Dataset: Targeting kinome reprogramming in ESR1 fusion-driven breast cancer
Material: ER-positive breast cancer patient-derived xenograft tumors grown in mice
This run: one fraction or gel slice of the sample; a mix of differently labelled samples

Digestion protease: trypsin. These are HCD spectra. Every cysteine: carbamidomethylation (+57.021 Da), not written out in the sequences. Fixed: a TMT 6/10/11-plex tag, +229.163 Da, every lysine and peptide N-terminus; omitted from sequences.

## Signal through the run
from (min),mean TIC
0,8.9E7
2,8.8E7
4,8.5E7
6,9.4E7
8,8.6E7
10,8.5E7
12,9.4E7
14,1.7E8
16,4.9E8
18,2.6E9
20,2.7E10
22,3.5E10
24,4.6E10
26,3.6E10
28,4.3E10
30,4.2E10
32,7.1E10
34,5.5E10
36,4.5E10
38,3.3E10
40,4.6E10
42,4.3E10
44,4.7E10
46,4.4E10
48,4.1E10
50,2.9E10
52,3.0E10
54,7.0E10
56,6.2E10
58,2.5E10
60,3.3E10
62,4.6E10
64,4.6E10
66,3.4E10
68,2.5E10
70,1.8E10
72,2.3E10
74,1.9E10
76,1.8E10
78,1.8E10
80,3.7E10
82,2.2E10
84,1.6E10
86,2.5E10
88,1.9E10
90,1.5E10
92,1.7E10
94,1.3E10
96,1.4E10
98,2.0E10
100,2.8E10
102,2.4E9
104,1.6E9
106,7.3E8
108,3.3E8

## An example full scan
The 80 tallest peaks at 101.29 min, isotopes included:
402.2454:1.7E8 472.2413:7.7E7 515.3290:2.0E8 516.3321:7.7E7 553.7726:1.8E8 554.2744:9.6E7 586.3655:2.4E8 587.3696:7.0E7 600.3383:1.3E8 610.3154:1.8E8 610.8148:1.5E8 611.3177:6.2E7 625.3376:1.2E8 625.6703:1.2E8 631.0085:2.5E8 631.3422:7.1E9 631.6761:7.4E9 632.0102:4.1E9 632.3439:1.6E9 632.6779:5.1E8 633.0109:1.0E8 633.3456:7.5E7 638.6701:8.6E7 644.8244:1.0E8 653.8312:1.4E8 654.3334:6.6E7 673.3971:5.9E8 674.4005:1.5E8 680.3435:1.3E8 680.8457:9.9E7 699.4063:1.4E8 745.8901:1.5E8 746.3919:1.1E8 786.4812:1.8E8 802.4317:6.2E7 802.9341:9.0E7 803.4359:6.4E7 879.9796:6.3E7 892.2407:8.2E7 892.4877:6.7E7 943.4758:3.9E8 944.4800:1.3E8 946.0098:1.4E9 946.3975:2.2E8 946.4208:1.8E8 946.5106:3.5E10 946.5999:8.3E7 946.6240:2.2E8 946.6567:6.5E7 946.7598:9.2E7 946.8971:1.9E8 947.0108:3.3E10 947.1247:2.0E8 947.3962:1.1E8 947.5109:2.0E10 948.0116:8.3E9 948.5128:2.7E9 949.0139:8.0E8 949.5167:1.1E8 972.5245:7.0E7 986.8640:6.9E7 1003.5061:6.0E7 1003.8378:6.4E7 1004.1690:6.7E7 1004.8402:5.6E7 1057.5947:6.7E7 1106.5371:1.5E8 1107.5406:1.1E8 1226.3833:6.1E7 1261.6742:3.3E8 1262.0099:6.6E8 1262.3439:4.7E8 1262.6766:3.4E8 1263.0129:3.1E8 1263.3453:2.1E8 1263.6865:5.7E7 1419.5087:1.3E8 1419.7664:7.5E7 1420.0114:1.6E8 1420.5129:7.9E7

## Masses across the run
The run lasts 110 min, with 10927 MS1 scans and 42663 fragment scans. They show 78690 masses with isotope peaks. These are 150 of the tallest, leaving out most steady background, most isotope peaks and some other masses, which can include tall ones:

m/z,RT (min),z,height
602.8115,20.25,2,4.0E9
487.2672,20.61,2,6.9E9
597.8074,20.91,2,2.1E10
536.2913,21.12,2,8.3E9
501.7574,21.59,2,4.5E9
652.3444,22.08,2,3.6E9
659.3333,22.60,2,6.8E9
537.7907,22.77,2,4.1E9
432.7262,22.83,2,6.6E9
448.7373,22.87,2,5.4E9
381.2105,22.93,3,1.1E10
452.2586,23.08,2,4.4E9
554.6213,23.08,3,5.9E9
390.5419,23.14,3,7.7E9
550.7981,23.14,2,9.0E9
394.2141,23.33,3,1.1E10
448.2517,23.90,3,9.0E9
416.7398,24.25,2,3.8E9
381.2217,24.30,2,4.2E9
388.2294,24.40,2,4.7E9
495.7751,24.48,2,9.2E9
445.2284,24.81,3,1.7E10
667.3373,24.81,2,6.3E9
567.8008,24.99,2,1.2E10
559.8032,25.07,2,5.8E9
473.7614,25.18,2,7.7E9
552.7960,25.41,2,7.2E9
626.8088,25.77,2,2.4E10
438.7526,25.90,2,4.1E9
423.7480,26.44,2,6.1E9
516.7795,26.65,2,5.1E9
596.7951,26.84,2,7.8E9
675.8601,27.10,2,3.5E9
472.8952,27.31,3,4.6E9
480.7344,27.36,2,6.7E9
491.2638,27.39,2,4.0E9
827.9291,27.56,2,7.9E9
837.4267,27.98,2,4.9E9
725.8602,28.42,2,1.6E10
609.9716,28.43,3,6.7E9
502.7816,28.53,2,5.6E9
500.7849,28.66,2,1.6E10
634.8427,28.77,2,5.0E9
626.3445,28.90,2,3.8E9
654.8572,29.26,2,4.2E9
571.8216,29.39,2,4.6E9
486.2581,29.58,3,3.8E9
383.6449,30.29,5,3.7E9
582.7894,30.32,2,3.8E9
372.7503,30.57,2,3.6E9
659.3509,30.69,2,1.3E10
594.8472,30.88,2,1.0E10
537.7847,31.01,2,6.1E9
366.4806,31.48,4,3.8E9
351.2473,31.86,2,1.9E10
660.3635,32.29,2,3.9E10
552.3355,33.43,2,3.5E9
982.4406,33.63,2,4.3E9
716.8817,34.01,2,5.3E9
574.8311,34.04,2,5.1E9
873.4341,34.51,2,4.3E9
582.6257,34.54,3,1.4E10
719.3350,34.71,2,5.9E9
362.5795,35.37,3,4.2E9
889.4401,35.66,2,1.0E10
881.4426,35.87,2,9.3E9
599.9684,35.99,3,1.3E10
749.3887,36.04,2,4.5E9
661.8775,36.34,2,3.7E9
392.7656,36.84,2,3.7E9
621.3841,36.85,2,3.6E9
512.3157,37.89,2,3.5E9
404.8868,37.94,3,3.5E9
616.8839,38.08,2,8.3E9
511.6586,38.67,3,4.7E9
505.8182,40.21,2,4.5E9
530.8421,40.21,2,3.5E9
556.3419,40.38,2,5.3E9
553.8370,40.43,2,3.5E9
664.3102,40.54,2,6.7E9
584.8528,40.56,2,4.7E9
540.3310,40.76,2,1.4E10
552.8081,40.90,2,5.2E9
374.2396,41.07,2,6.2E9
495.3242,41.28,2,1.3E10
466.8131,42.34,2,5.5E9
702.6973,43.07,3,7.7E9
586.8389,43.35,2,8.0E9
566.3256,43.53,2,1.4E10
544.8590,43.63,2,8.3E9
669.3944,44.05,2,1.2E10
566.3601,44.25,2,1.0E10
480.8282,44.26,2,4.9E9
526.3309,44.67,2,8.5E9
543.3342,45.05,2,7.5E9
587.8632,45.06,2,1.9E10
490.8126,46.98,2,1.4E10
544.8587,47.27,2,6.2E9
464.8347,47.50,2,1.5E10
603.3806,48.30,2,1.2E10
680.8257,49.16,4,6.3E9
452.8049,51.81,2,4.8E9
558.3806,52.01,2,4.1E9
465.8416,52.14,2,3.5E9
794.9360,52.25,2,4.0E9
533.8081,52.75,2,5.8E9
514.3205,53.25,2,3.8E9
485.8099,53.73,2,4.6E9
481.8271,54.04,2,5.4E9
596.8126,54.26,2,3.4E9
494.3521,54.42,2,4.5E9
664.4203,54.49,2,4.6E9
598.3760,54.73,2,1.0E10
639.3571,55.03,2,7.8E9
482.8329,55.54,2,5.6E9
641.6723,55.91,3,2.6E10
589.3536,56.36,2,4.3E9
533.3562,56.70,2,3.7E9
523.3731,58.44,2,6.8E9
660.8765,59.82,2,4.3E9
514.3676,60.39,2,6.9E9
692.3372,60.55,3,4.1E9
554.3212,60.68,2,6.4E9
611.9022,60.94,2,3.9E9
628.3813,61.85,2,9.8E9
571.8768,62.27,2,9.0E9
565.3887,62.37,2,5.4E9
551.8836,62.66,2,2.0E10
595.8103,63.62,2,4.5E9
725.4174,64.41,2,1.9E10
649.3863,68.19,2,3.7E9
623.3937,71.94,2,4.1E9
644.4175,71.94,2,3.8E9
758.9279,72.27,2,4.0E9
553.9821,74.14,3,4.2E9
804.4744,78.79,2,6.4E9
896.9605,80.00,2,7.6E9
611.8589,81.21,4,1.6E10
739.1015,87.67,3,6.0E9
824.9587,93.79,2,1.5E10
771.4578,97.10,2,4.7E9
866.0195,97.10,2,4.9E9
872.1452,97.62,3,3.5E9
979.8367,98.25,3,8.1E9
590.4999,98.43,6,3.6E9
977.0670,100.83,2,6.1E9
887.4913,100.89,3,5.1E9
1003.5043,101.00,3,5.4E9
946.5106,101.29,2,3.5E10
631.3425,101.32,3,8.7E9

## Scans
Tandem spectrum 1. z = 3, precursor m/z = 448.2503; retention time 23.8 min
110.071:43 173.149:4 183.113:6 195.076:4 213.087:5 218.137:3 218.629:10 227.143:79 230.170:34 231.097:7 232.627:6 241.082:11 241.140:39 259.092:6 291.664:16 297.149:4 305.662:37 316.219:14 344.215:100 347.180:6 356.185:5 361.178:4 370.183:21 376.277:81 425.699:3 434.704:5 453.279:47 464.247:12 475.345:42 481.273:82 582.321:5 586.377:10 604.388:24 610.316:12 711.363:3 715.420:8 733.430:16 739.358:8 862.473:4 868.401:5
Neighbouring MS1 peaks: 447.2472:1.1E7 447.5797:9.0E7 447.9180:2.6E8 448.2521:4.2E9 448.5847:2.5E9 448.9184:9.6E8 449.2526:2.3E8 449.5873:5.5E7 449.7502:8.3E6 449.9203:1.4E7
Marked peaks:
110.071	imm H
230.170	tag ion
231.097	int EE-CO
232.627	b2-NH3^2
241.082	int EE-H2O
241.140	b2^2
259.092	int EE
297.149	b3-NH3^2
305.662	b3^2
316.219	a1
344.215	b1
361.178	b4-H2O^2
370.183	b4^2
376.277	y1
425.699	b5-H2O^2
434.704	b5^2
453.279	a2
464.247	b2-NH3
475.345	y2
481.273	b2
582.321	a3
586.377	y3-H2O
604.388	y3
610.316	b3
711.363	a4
715.420	y4-H2O
733.430	y4
739.358	b4
862.473	y5
868.401	b5
Leading candidate: NHEEEVK
How sure: 0.99

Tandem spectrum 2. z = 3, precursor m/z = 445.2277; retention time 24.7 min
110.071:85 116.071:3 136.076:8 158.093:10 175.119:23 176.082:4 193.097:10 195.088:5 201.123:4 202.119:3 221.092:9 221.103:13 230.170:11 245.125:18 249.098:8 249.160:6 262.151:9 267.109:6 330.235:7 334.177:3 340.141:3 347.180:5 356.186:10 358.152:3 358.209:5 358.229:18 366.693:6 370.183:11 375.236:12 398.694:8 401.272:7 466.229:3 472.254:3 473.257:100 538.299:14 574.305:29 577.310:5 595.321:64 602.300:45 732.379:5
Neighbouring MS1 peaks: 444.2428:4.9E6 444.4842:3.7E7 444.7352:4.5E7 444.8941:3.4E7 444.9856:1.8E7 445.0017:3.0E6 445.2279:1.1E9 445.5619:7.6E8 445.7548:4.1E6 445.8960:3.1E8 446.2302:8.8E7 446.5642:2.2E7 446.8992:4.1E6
Marked peaks:
110.071	imm H
136.076	imm Y
158.093	y1-NH3
175.119	y1
193.097	int GY-CO
195.088	int HG
201.123	int IS
221.092	int GY
230.170	tag ion
245.125	y2-NH3
249.098	int EH-H2O
262.151	y2
267.109	int EH
330.235	a1
334.177	int GYI
358.152	int HGY
358.209	y3-NH3
358.229	b1
366.693	y6^2
370.183	b4^2
375.236	y3
398.694	b5^2
473.257	b2
538.299	y4
574.305	a3
577.310	y5-H2O
595.321	y5
602.300	b3
732.379	y6
Leading candidate: QDEHGYISR
How sure: 0.99

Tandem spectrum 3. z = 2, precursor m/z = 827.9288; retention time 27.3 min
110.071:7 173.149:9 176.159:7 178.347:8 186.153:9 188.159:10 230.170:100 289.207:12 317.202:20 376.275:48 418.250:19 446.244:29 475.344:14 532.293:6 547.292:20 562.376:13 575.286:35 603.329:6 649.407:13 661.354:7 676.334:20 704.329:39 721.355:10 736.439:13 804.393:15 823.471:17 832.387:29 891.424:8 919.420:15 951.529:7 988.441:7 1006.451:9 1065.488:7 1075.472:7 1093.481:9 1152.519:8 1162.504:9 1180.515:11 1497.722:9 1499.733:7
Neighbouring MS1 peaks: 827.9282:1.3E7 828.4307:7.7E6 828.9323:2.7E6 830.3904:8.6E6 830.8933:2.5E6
Marked peaks:
230.170	tag ion
289.207	a1
317.202	b1
376.275	y1
418.250	a2
446.244	b2
475.344	y2
547.292	a3
562.376	y3
575.286	b3
649.407	y4
676.334	a4
704.329	b4
736.439	y5
804.393	a5
823.471	y6
832.387	b5
891.424	a6
919.420	b6
951.529	y7
988.441	b7-H2O
1006.451	b7
1065.488	a8
1075.472	b8-H2O
1093.481	b8
1152.519	a9
1162.504	b9-H2O
1180.515	b9
Leading candidate: SEEEQSSSSVK
How sure: 0.99

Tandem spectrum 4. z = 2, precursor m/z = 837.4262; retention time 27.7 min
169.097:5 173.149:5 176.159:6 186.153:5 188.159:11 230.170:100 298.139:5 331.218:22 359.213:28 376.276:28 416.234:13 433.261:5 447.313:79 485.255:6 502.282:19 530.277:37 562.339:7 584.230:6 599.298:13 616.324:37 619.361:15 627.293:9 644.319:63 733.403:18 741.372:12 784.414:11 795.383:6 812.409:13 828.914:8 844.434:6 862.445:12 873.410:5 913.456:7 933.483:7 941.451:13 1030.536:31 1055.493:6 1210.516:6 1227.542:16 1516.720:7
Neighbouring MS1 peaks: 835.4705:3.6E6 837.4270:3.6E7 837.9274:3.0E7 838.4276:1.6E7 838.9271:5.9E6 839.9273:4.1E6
Marked peaks:
169.097	int PA
230.170	tag ion
298.139	int PAE
331.218	a1
359.213	b1
376.276	y1
416.234	b2
447.313	y2
502.282	a3
530.277	b3
562.339	y3
584.230	int PAENGD
616.324	a4
619.361	y4
627.293	b4-NH3
644.319	b4
733.403	y5
741.372	b5
784.414	a6
795.383	b6-NH3
812.409	b6
828.914	precursor-NH3^2
844.434	y6-H2O
862.445	y6
913.456	a7
933.483	y7
941.451	b7
1030.536	y8
1055.493	b8
1210.516	b10-NH3
1227.542	b10
Leading candidate: EGNNPAENGDAK
How sure: 0.90
Other contenders: DANNPAENGDAK (0.05)
The evidence is split between these peptides.

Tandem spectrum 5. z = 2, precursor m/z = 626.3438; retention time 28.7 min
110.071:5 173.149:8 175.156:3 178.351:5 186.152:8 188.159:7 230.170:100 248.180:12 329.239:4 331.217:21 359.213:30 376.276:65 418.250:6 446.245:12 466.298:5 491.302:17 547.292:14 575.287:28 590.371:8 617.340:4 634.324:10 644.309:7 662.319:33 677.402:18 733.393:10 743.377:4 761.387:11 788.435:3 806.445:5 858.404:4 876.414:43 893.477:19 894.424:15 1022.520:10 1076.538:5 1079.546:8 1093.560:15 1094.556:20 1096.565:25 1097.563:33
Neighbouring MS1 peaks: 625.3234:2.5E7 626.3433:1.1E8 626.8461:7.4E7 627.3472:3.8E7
Marked peaks:
230.170	tag ion
331.217	a1
359.213	b1
376.276	y1
418.250	a2
446.245	b2
491.302	y2
547.292	a3
575.287	b3
590.371	y3
617.340	precursor-H2O^2
634.324	a4
644.309	b4-H2O
662.319	b4
677.402	y4
733.393	a5
743.377	b5-H2O
761.387	b5
788.435	y5-H2O
806.445	y5
858.404	b6-H2O
876.414	b6
893.477	y6
Leading candidate: ESESVDK
How sure: 0.99

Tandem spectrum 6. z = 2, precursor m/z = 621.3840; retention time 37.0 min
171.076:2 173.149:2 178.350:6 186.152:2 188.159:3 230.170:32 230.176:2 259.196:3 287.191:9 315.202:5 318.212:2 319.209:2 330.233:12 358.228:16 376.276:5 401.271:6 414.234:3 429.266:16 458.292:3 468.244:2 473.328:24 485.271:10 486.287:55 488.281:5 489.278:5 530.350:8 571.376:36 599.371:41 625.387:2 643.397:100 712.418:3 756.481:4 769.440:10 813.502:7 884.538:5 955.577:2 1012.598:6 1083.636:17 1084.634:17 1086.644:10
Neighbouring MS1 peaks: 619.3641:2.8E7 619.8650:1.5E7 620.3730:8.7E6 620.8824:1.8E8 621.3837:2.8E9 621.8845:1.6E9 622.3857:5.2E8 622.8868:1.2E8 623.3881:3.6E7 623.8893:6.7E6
Marked peaks:
230.170	tag ion
259.196	a1
287.191	b1
330.233	a2
358.228	b2
376.276	y1
473.328	y2
530.350	y3
712.418	b6
769.440	b7
884.538	y7
955.577	y8
Leading candidate: GAPGVTGPK
How sure: 0.98

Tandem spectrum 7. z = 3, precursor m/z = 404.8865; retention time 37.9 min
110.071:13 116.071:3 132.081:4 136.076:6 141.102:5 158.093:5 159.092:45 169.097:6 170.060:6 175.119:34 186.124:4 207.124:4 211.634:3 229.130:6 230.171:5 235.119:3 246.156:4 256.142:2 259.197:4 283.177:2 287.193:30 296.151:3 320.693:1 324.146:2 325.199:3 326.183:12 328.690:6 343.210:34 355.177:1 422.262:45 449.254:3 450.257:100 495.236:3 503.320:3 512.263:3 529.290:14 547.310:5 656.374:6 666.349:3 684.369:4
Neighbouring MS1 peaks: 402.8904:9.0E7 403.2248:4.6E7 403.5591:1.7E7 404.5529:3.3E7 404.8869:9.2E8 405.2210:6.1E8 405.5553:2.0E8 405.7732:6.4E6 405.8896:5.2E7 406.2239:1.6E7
Marked peaks:
110.071	imm H
136.076	imm Y
141.102	int PA-CO
158.093	y1-NH3
159.092	imm W
169.097	int PA
175.119	y1
207.124	int PH-CO
229.130	y2-NH3
230.171	tag ion
235.119	int PH
246.156	y2
259.197	a1
287.193	b1
296.151	int HW-CO
324.146	int HW
325.199	y3-H2O
326.183	y3-NH3
343.210	y3
355.177	int WPA
422.262	a2
450.257	b2
512.263	y4-NH3
529.290	y4
547.310	b3
656.374	a4
666.349	y5
684.369	b4
Leading candidate: GYPHWPAR
How sure: 0.99

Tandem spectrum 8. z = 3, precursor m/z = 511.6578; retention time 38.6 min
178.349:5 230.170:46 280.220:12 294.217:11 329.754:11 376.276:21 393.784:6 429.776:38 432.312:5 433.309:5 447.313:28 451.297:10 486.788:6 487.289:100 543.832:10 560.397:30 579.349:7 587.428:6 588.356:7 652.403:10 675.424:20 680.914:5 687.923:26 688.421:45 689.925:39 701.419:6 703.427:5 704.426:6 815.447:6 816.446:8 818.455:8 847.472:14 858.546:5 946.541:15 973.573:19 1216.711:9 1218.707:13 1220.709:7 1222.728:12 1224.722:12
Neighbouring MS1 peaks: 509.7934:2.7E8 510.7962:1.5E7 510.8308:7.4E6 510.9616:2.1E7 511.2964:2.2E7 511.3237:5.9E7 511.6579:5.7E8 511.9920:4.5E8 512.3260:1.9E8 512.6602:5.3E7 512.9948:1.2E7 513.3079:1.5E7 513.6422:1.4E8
Marked peaks:
230.170	tag ion
294.217	b1^2
376.276	y1
429.776	b4^2
447.313	y2
487.289	b5^2
543.832	b6^2
560.397	y3
579.349	b7^2
587.428	b1
675.424	y4
847.472	y6
858.546	b4
946.541	y7
973.573	b5
Leading candidate: KVGDDIAK
How sure: 0.99

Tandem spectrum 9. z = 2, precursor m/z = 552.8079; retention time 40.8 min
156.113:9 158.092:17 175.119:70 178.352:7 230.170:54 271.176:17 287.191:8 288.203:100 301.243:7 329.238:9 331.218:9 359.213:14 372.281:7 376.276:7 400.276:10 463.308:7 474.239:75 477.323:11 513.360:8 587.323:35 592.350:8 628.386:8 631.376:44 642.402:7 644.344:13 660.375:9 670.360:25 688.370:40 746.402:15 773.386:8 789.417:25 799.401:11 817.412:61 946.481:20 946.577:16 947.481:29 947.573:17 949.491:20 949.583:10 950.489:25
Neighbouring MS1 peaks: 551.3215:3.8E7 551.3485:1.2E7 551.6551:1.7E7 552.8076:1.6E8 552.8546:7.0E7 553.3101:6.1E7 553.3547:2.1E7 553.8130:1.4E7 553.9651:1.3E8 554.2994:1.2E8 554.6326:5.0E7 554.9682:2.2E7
Marked peaks:
158.092	y1-NH3
175.119	y1
230.170	tag ion
271.176	y2-NH3
288.203	y2
331.218	a1
359.213	b1
474.239	b2
587.323	b3
631.376	y5
660.375	a4
670.360	b4-H2O
688.370	b4
746.402	y6
789.417	a5
799.401	b5-H2O
817.412	b5
Leading candidate: EDLTEIR
How sure: 0.99

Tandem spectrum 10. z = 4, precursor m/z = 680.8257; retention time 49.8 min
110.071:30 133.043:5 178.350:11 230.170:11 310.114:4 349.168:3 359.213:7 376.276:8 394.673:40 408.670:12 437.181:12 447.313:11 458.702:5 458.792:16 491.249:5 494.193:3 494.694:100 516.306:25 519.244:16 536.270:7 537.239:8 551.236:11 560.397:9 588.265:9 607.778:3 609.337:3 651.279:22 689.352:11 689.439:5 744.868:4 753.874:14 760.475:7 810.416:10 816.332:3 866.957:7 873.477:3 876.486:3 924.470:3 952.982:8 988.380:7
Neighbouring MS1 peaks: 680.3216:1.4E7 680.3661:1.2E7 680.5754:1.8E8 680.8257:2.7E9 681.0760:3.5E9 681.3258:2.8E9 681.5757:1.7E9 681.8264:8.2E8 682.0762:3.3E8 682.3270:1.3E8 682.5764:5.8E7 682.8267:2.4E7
Marked peaks:
110.071	imm H
133.043	imm C(cam)
230.170	tag ion
310.114	int HGD
359.213	b1
376.276	y1
408.670	b4^2
437.181	b5^2
447.313	y2
458.792	y6^2
491.249	a2
494.694	b6^2
516.306	y7^2
519.244	b2
551.236	b7^2
560.397	y3
607.778	b8^2
609.337	y9^2
651.279	a3
689.352	y10^2
689.439	y4
744.868	y11-H2O^2
753.874	y11^2
760.475	y5
810.416	y12^2
816.332	b4
866.957	y13^2
924.470	y14^2
952.982	y15^2
988.380	b6
Leading candidate: ECCHGDLLECADDRAELAK
How sure: 0.99

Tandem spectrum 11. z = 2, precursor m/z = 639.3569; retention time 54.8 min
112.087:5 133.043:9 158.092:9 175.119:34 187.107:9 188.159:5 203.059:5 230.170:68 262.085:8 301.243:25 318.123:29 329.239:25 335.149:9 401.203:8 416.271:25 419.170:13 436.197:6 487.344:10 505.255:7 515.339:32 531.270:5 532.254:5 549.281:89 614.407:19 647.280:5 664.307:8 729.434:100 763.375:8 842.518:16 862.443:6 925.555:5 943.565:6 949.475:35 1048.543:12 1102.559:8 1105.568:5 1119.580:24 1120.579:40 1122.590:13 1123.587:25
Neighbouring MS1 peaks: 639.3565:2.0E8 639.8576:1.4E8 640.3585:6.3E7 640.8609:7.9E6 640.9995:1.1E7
Marked peaks:
112.087	imm R-NH3
133.043	imm C(cam)
158.092	y1-NH3
175.119	y1
187.107	int SV
230.170	tag ion
262.085	int TC
301.243	a1
318.123	y2-NH3
329.239	b1
335.149	y2
401.203	int SVVD
416.271	b2
419.170	y3-NH3
436.197	y3
487.344	a3
515.339	b3
531.270	y4-H2O
532.254	y4-NH3
549.281	y4
614.407	b4
647.280	y5-NH3
664.307	y5
729.434	b5
763.375	y6
842.518	b6
862.443	y7
925.555	b7-H2O
943.565	b7
949.475	y8
Leading candidate: VSVVDLTCR
How sure: 0.99

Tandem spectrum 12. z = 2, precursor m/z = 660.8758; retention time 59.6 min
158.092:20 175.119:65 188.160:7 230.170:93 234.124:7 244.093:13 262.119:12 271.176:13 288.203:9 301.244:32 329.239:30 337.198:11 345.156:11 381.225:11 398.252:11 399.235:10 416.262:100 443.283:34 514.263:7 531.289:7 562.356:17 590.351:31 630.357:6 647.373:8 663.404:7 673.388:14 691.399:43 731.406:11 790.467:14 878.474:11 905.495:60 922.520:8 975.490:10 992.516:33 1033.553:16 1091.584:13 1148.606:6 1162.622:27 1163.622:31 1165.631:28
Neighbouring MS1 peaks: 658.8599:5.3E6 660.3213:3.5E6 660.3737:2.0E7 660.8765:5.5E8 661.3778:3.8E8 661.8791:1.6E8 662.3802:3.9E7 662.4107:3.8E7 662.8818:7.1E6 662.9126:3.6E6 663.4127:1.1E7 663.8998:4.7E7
Marked peaks:
158.092	y1-NH3
175.119	y1
230.170	tag ion
234.124	int NF-CO
244.093	int DQ
262.119	int NF
271.176	y2-NH3
288.203	y2
301.244	a1
329.239	b1
398.252	y3-H2O
399.235	y3-NH3
416.262	y3
443.283	b2
514.263	y4-NH3
531.289	y4
562.356	a3
590.351	b3
630.357	y5
663.404	a4
673.388	b4-H2O
691.399	b4
731.406	y6
790.467	b5
878.474	y7
905.495	b6
975.490	y8-NH3
992.516	y8
1033.553	b7
Leading candidate: VNFTVDQIR
How sure: 0.99

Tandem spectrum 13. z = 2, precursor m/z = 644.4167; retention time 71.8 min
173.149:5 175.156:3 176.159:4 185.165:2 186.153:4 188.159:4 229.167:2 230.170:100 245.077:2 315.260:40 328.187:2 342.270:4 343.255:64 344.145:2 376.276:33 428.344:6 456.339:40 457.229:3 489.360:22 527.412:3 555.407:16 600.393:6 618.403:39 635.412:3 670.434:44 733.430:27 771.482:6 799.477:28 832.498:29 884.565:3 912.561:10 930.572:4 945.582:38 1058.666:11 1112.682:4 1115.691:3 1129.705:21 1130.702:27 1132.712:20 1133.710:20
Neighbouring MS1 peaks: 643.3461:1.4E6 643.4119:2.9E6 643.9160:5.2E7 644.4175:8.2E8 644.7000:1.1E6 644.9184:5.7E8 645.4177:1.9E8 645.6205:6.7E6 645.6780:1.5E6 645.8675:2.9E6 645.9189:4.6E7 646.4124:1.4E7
Marked peaks:
230.170	tag ion
245.077	int DE
315.260	a1
328.187	int IVD
343.255	b1
344.145	int VDE
376.276	y1
428.344	a2
456.339	b2
457.229	int IVDE
489.360	y2
527.412	a3
555.407	b3
600.393	y3-H2O
618.403	y3
635.412	precursor-H2O^2
670.434	b4
733.430	y4
771.482	a5
799.477	b5
832.498	y5
884.565	a6
912.561	b6
945.582	y6
Leading candidate: IIVDELK
How sure: 0.99

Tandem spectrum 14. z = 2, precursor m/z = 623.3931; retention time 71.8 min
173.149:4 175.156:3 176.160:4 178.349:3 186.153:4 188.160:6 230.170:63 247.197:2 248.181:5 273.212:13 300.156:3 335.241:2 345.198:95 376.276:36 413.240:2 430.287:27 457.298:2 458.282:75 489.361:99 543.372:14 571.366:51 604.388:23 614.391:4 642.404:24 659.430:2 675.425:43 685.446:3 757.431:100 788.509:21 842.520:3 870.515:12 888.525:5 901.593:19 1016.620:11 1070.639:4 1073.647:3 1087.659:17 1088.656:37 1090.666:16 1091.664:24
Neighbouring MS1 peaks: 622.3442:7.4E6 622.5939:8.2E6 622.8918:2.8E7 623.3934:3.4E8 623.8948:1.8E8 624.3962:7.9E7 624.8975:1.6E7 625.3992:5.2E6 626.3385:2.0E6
Marked peaks:
230.170	tag ion
300.156	int IAD
345.198	b1
376.276	y1
413.240	int LIAD
430.287	a2
458.282	b2
489.361	y2
543.372	a3
571.366	b3
604.388	y3
614.391	precursor-H2O^2
642.404	b4
675.425	y4
757.431	b5
788.509	y5
842.520	a6
870.515	b6
901.593	y6
Leading candidate: DLIADLK
How sure: 0.99

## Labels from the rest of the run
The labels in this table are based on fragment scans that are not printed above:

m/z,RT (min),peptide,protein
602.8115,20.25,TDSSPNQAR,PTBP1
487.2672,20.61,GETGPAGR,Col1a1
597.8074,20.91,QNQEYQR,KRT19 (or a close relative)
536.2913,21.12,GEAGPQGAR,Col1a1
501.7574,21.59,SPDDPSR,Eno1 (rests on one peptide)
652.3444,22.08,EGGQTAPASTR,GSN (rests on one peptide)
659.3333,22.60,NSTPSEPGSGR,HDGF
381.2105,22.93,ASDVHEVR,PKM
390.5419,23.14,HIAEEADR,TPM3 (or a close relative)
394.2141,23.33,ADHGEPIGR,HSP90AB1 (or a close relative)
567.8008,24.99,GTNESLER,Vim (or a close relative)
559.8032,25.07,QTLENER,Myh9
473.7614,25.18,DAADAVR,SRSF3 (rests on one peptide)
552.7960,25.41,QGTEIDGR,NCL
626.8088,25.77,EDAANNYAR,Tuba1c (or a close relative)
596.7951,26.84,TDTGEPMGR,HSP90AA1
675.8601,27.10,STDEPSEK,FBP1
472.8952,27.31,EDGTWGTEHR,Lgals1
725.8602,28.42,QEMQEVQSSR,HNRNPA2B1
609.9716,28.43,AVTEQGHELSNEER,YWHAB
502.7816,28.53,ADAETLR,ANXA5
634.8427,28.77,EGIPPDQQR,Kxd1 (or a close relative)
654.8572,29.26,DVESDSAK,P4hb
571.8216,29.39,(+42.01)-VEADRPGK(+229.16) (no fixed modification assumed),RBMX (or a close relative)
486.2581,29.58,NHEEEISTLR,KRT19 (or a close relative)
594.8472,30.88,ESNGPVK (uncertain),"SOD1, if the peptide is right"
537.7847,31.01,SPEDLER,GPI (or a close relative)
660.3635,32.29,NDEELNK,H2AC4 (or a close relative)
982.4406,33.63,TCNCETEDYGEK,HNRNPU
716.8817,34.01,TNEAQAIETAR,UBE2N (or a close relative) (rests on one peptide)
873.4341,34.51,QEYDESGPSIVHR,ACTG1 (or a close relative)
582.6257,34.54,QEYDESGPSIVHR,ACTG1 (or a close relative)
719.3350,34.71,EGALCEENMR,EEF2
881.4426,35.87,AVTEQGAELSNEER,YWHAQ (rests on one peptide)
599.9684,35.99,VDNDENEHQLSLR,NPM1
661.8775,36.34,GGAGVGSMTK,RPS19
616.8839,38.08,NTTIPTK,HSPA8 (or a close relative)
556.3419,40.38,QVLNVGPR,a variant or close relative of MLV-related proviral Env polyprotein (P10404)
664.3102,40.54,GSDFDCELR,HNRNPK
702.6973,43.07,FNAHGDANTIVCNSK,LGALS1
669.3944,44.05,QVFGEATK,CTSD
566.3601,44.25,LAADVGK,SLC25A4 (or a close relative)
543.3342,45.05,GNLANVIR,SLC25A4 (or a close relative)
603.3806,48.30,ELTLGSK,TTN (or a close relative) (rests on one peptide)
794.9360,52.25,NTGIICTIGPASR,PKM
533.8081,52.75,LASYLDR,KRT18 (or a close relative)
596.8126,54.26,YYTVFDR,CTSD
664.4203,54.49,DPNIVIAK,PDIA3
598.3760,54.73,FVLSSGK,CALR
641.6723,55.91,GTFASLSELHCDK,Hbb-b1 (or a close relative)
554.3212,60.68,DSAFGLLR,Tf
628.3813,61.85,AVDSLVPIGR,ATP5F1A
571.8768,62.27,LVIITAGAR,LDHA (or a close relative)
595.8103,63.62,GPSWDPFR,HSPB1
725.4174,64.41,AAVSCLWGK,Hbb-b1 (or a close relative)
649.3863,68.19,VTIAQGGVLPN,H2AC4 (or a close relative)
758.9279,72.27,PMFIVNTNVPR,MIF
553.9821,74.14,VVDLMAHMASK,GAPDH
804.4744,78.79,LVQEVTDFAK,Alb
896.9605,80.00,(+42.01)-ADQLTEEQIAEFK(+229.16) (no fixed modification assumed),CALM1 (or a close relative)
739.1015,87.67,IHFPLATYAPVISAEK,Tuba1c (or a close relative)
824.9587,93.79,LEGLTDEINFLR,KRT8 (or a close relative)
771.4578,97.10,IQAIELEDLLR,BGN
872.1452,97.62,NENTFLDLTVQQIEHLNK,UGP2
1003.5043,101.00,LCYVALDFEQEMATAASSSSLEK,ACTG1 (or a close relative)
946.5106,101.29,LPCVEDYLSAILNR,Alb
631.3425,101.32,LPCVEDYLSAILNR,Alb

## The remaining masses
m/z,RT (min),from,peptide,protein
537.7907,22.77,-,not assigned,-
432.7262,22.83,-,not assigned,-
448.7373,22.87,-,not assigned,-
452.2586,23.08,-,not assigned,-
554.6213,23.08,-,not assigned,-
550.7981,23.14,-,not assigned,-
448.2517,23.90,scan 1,NHEEEVK,KRT18 (or a close relative)
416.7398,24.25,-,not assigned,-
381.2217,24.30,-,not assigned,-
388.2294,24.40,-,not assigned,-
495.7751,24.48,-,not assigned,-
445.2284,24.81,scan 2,QDEHGYISR,HSPB1
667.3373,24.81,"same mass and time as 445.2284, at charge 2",QDEHGYISR,HSPB1
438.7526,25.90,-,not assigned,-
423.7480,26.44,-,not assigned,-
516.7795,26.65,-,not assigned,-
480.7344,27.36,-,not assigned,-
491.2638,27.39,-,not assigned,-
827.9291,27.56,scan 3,SEEEQSSSSVK,HNRNPC
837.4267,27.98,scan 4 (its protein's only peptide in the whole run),EGNNPAENGDAK,HMGN2 (rests on one peptide)
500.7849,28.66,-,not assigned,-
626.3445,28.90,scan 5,ESESVDK,HNRNPD
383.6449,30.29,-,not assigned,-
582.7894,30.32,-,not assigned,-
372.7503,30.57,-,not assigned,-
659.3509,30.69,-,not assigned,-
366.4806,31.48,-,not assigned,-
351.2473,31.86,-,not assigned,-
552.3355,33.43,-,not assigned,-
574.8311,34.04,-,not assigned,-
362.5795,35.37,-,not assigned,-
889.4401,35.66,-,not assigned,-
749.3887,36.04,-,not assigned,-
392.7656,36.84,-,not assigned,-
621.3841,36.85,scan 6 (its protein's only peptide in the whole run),GAPGVTGPK,COL4A2 (rests on one peptide)
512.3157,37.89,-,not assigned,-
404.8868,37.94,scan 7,GYPHWPAR,HDGFL2 (or a close relative)
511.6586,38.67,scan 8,KVGDDIAK,RPL12
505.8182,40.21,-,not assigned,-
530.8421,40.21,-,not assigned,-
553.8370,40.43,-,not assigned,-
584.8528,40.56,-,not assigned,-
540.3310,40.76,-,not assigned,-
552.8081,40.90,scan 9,EDLTEIR,RPLP0 (or a close relative)
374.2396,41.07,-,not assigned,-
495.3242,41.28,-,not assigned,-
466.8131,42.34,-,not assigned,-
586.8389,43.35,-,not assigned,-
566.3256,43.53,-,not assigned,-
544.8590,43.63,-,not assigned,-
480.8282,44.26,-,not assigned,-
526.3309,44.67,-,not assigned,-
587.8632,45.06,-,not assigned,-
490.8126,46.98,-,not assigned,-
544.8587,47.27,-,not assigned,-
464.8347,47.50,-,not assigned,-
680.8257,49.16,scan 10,ECCHGDLLECADDRAELAK,Alb
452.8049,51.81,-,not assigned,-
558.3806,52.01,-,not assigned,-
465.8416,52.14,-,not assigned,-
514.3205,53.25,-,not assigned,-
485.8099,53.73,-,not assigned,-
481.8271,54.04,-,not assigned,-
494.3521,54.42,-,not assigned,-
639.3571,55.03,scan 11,VSVVDLTCR,GAPDH (or a close relative)
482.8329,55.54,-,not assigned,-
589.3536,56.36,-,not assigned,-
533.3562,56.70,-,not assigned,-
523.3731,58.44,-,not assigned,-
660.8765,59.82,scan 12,VNFTVDQIR,EEF2
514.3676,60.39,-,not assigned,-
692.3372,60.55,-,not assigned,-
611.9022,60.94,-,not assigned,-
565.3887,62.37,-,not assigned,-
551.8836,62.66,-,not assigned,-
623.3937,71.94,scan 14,DLIADLK,ANXA6
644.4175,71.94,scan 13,IIVDELK,RACK1 (or a close relative)
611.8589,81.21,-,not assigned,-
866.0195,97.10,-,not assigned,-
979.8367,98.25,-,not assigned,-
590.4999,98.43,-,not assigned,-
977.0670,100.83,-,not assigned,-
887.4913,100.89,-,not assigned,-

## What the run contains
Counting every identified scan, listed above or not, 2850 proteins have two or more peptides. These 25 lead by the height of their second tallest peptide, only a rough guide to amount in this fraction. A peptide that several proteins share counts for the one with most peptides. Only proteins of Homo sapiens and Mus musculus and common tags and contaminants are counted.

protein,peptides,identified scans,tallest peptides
"Hemoglobin subunit beta-1 (Hbb-b1, P02088, Mus musculus)",20,154,2.6E10 1.9E10 5.7E8
"ADP/ATP translocase 1 (SLC25A4, P12235) (or a close relative)",3,6,1.0E10 7.5E9 2.3E7
"Nucleolin (NCL, P19338)",10,12,7.2E9 7.1E9 3.3E9
"Collagen alpha-1(I) chain (Col1a1, P11087, Mus musculus)",17,25,8.3E9 6.9E9 9.2E8
"Albumin (Alb, P07724, Mus musculus)",35,99,3.5E10 6.4E9 6.3E9
"Tubulin alpha-1C chain (Tuba1c, P68373, Mus musculus)",22,58,2.4E10 6.0E9 1.4E9
"Keratin, type I cytoskeletal 18 (KRT18, P05783)",12,23,9.0E9 5.8E9 1.6E9
"Actin, cytoplasmic 2 (ACTG1, P63261)",17,86,1.4E10 5.4E9 1.5E9
"KxDL motif-containing protein 1 (Kxd1, E9Q4P0, Mus musculus) (or a close relative)",3,17,5.8E9 5.0E9 1.3E7
"Heat shock cognate 71 kDa protein (HSPA8, P11142)",14,44,8.3E9 4.6E9 2.4E9
"Heat shock protein beta-1 (HSPB1, P04792)",13,78,1.7E10 4.5E9 8.0E8
"Elongation factor 2 (EEF2, P13639)",20,38,5.9E9 4.3E9 2.8E9
"Glyceraldehyde-3-phosphate dehydrogenase (GAPDH, P04406)",12,41,7.8E9 4.2E9 1.3E9
"Pyruvate kinase PKM (PKM, P14618)",18,50,1.1E10 4.0E9 2.6E9
"Keratin, type I cytoskeletal 19 (KRT19, P08727)",14,15,2.1E10 3.8E9 4.5E8
"Histone H2A type 1-B/E (H2AC4, P04908) (or a close relative)",7,68,3.9E10 3.7E9 1.8E9
"Cathepsin D (CTSD, P07339)",9,27,1.2E10 3.4E9 1.4E9
"Heat shock protein HSP 90-beta (HSP90AB1, P08238)",20,53,1.1E10 3.3E9 1.3E9
"Annexin A6 (ANXA6, P08133)",9,15,4.1E9 3.3E9 3.2E9
"Tubulin beta-4B chain (TUBB4B, P68371) (or a close relative)",19,68,5.8E9 3.1E9 6.9E8
"Galectin-1 (Lgals1, P16045, Mus musculus)",3,6,4.6E9 3.1E9 1.3E7
"Heat shock 70 kDa protein 1A (HSPA1A, P0DMV8)",11,31,1.3E10 2.9E9 1.8E8
"Plectin (PLEC, Q15149)",49,63,2.9E9 2.6E9 2.5E9
"Lamin-B1 (LMNB1, P20700)",6,11,2.9E9 2.6E9 6.6E8
"Serotransferrin (Tf, Q921I1, Mus musculus)",11,24,6.4E9 2.4E9 4.7E7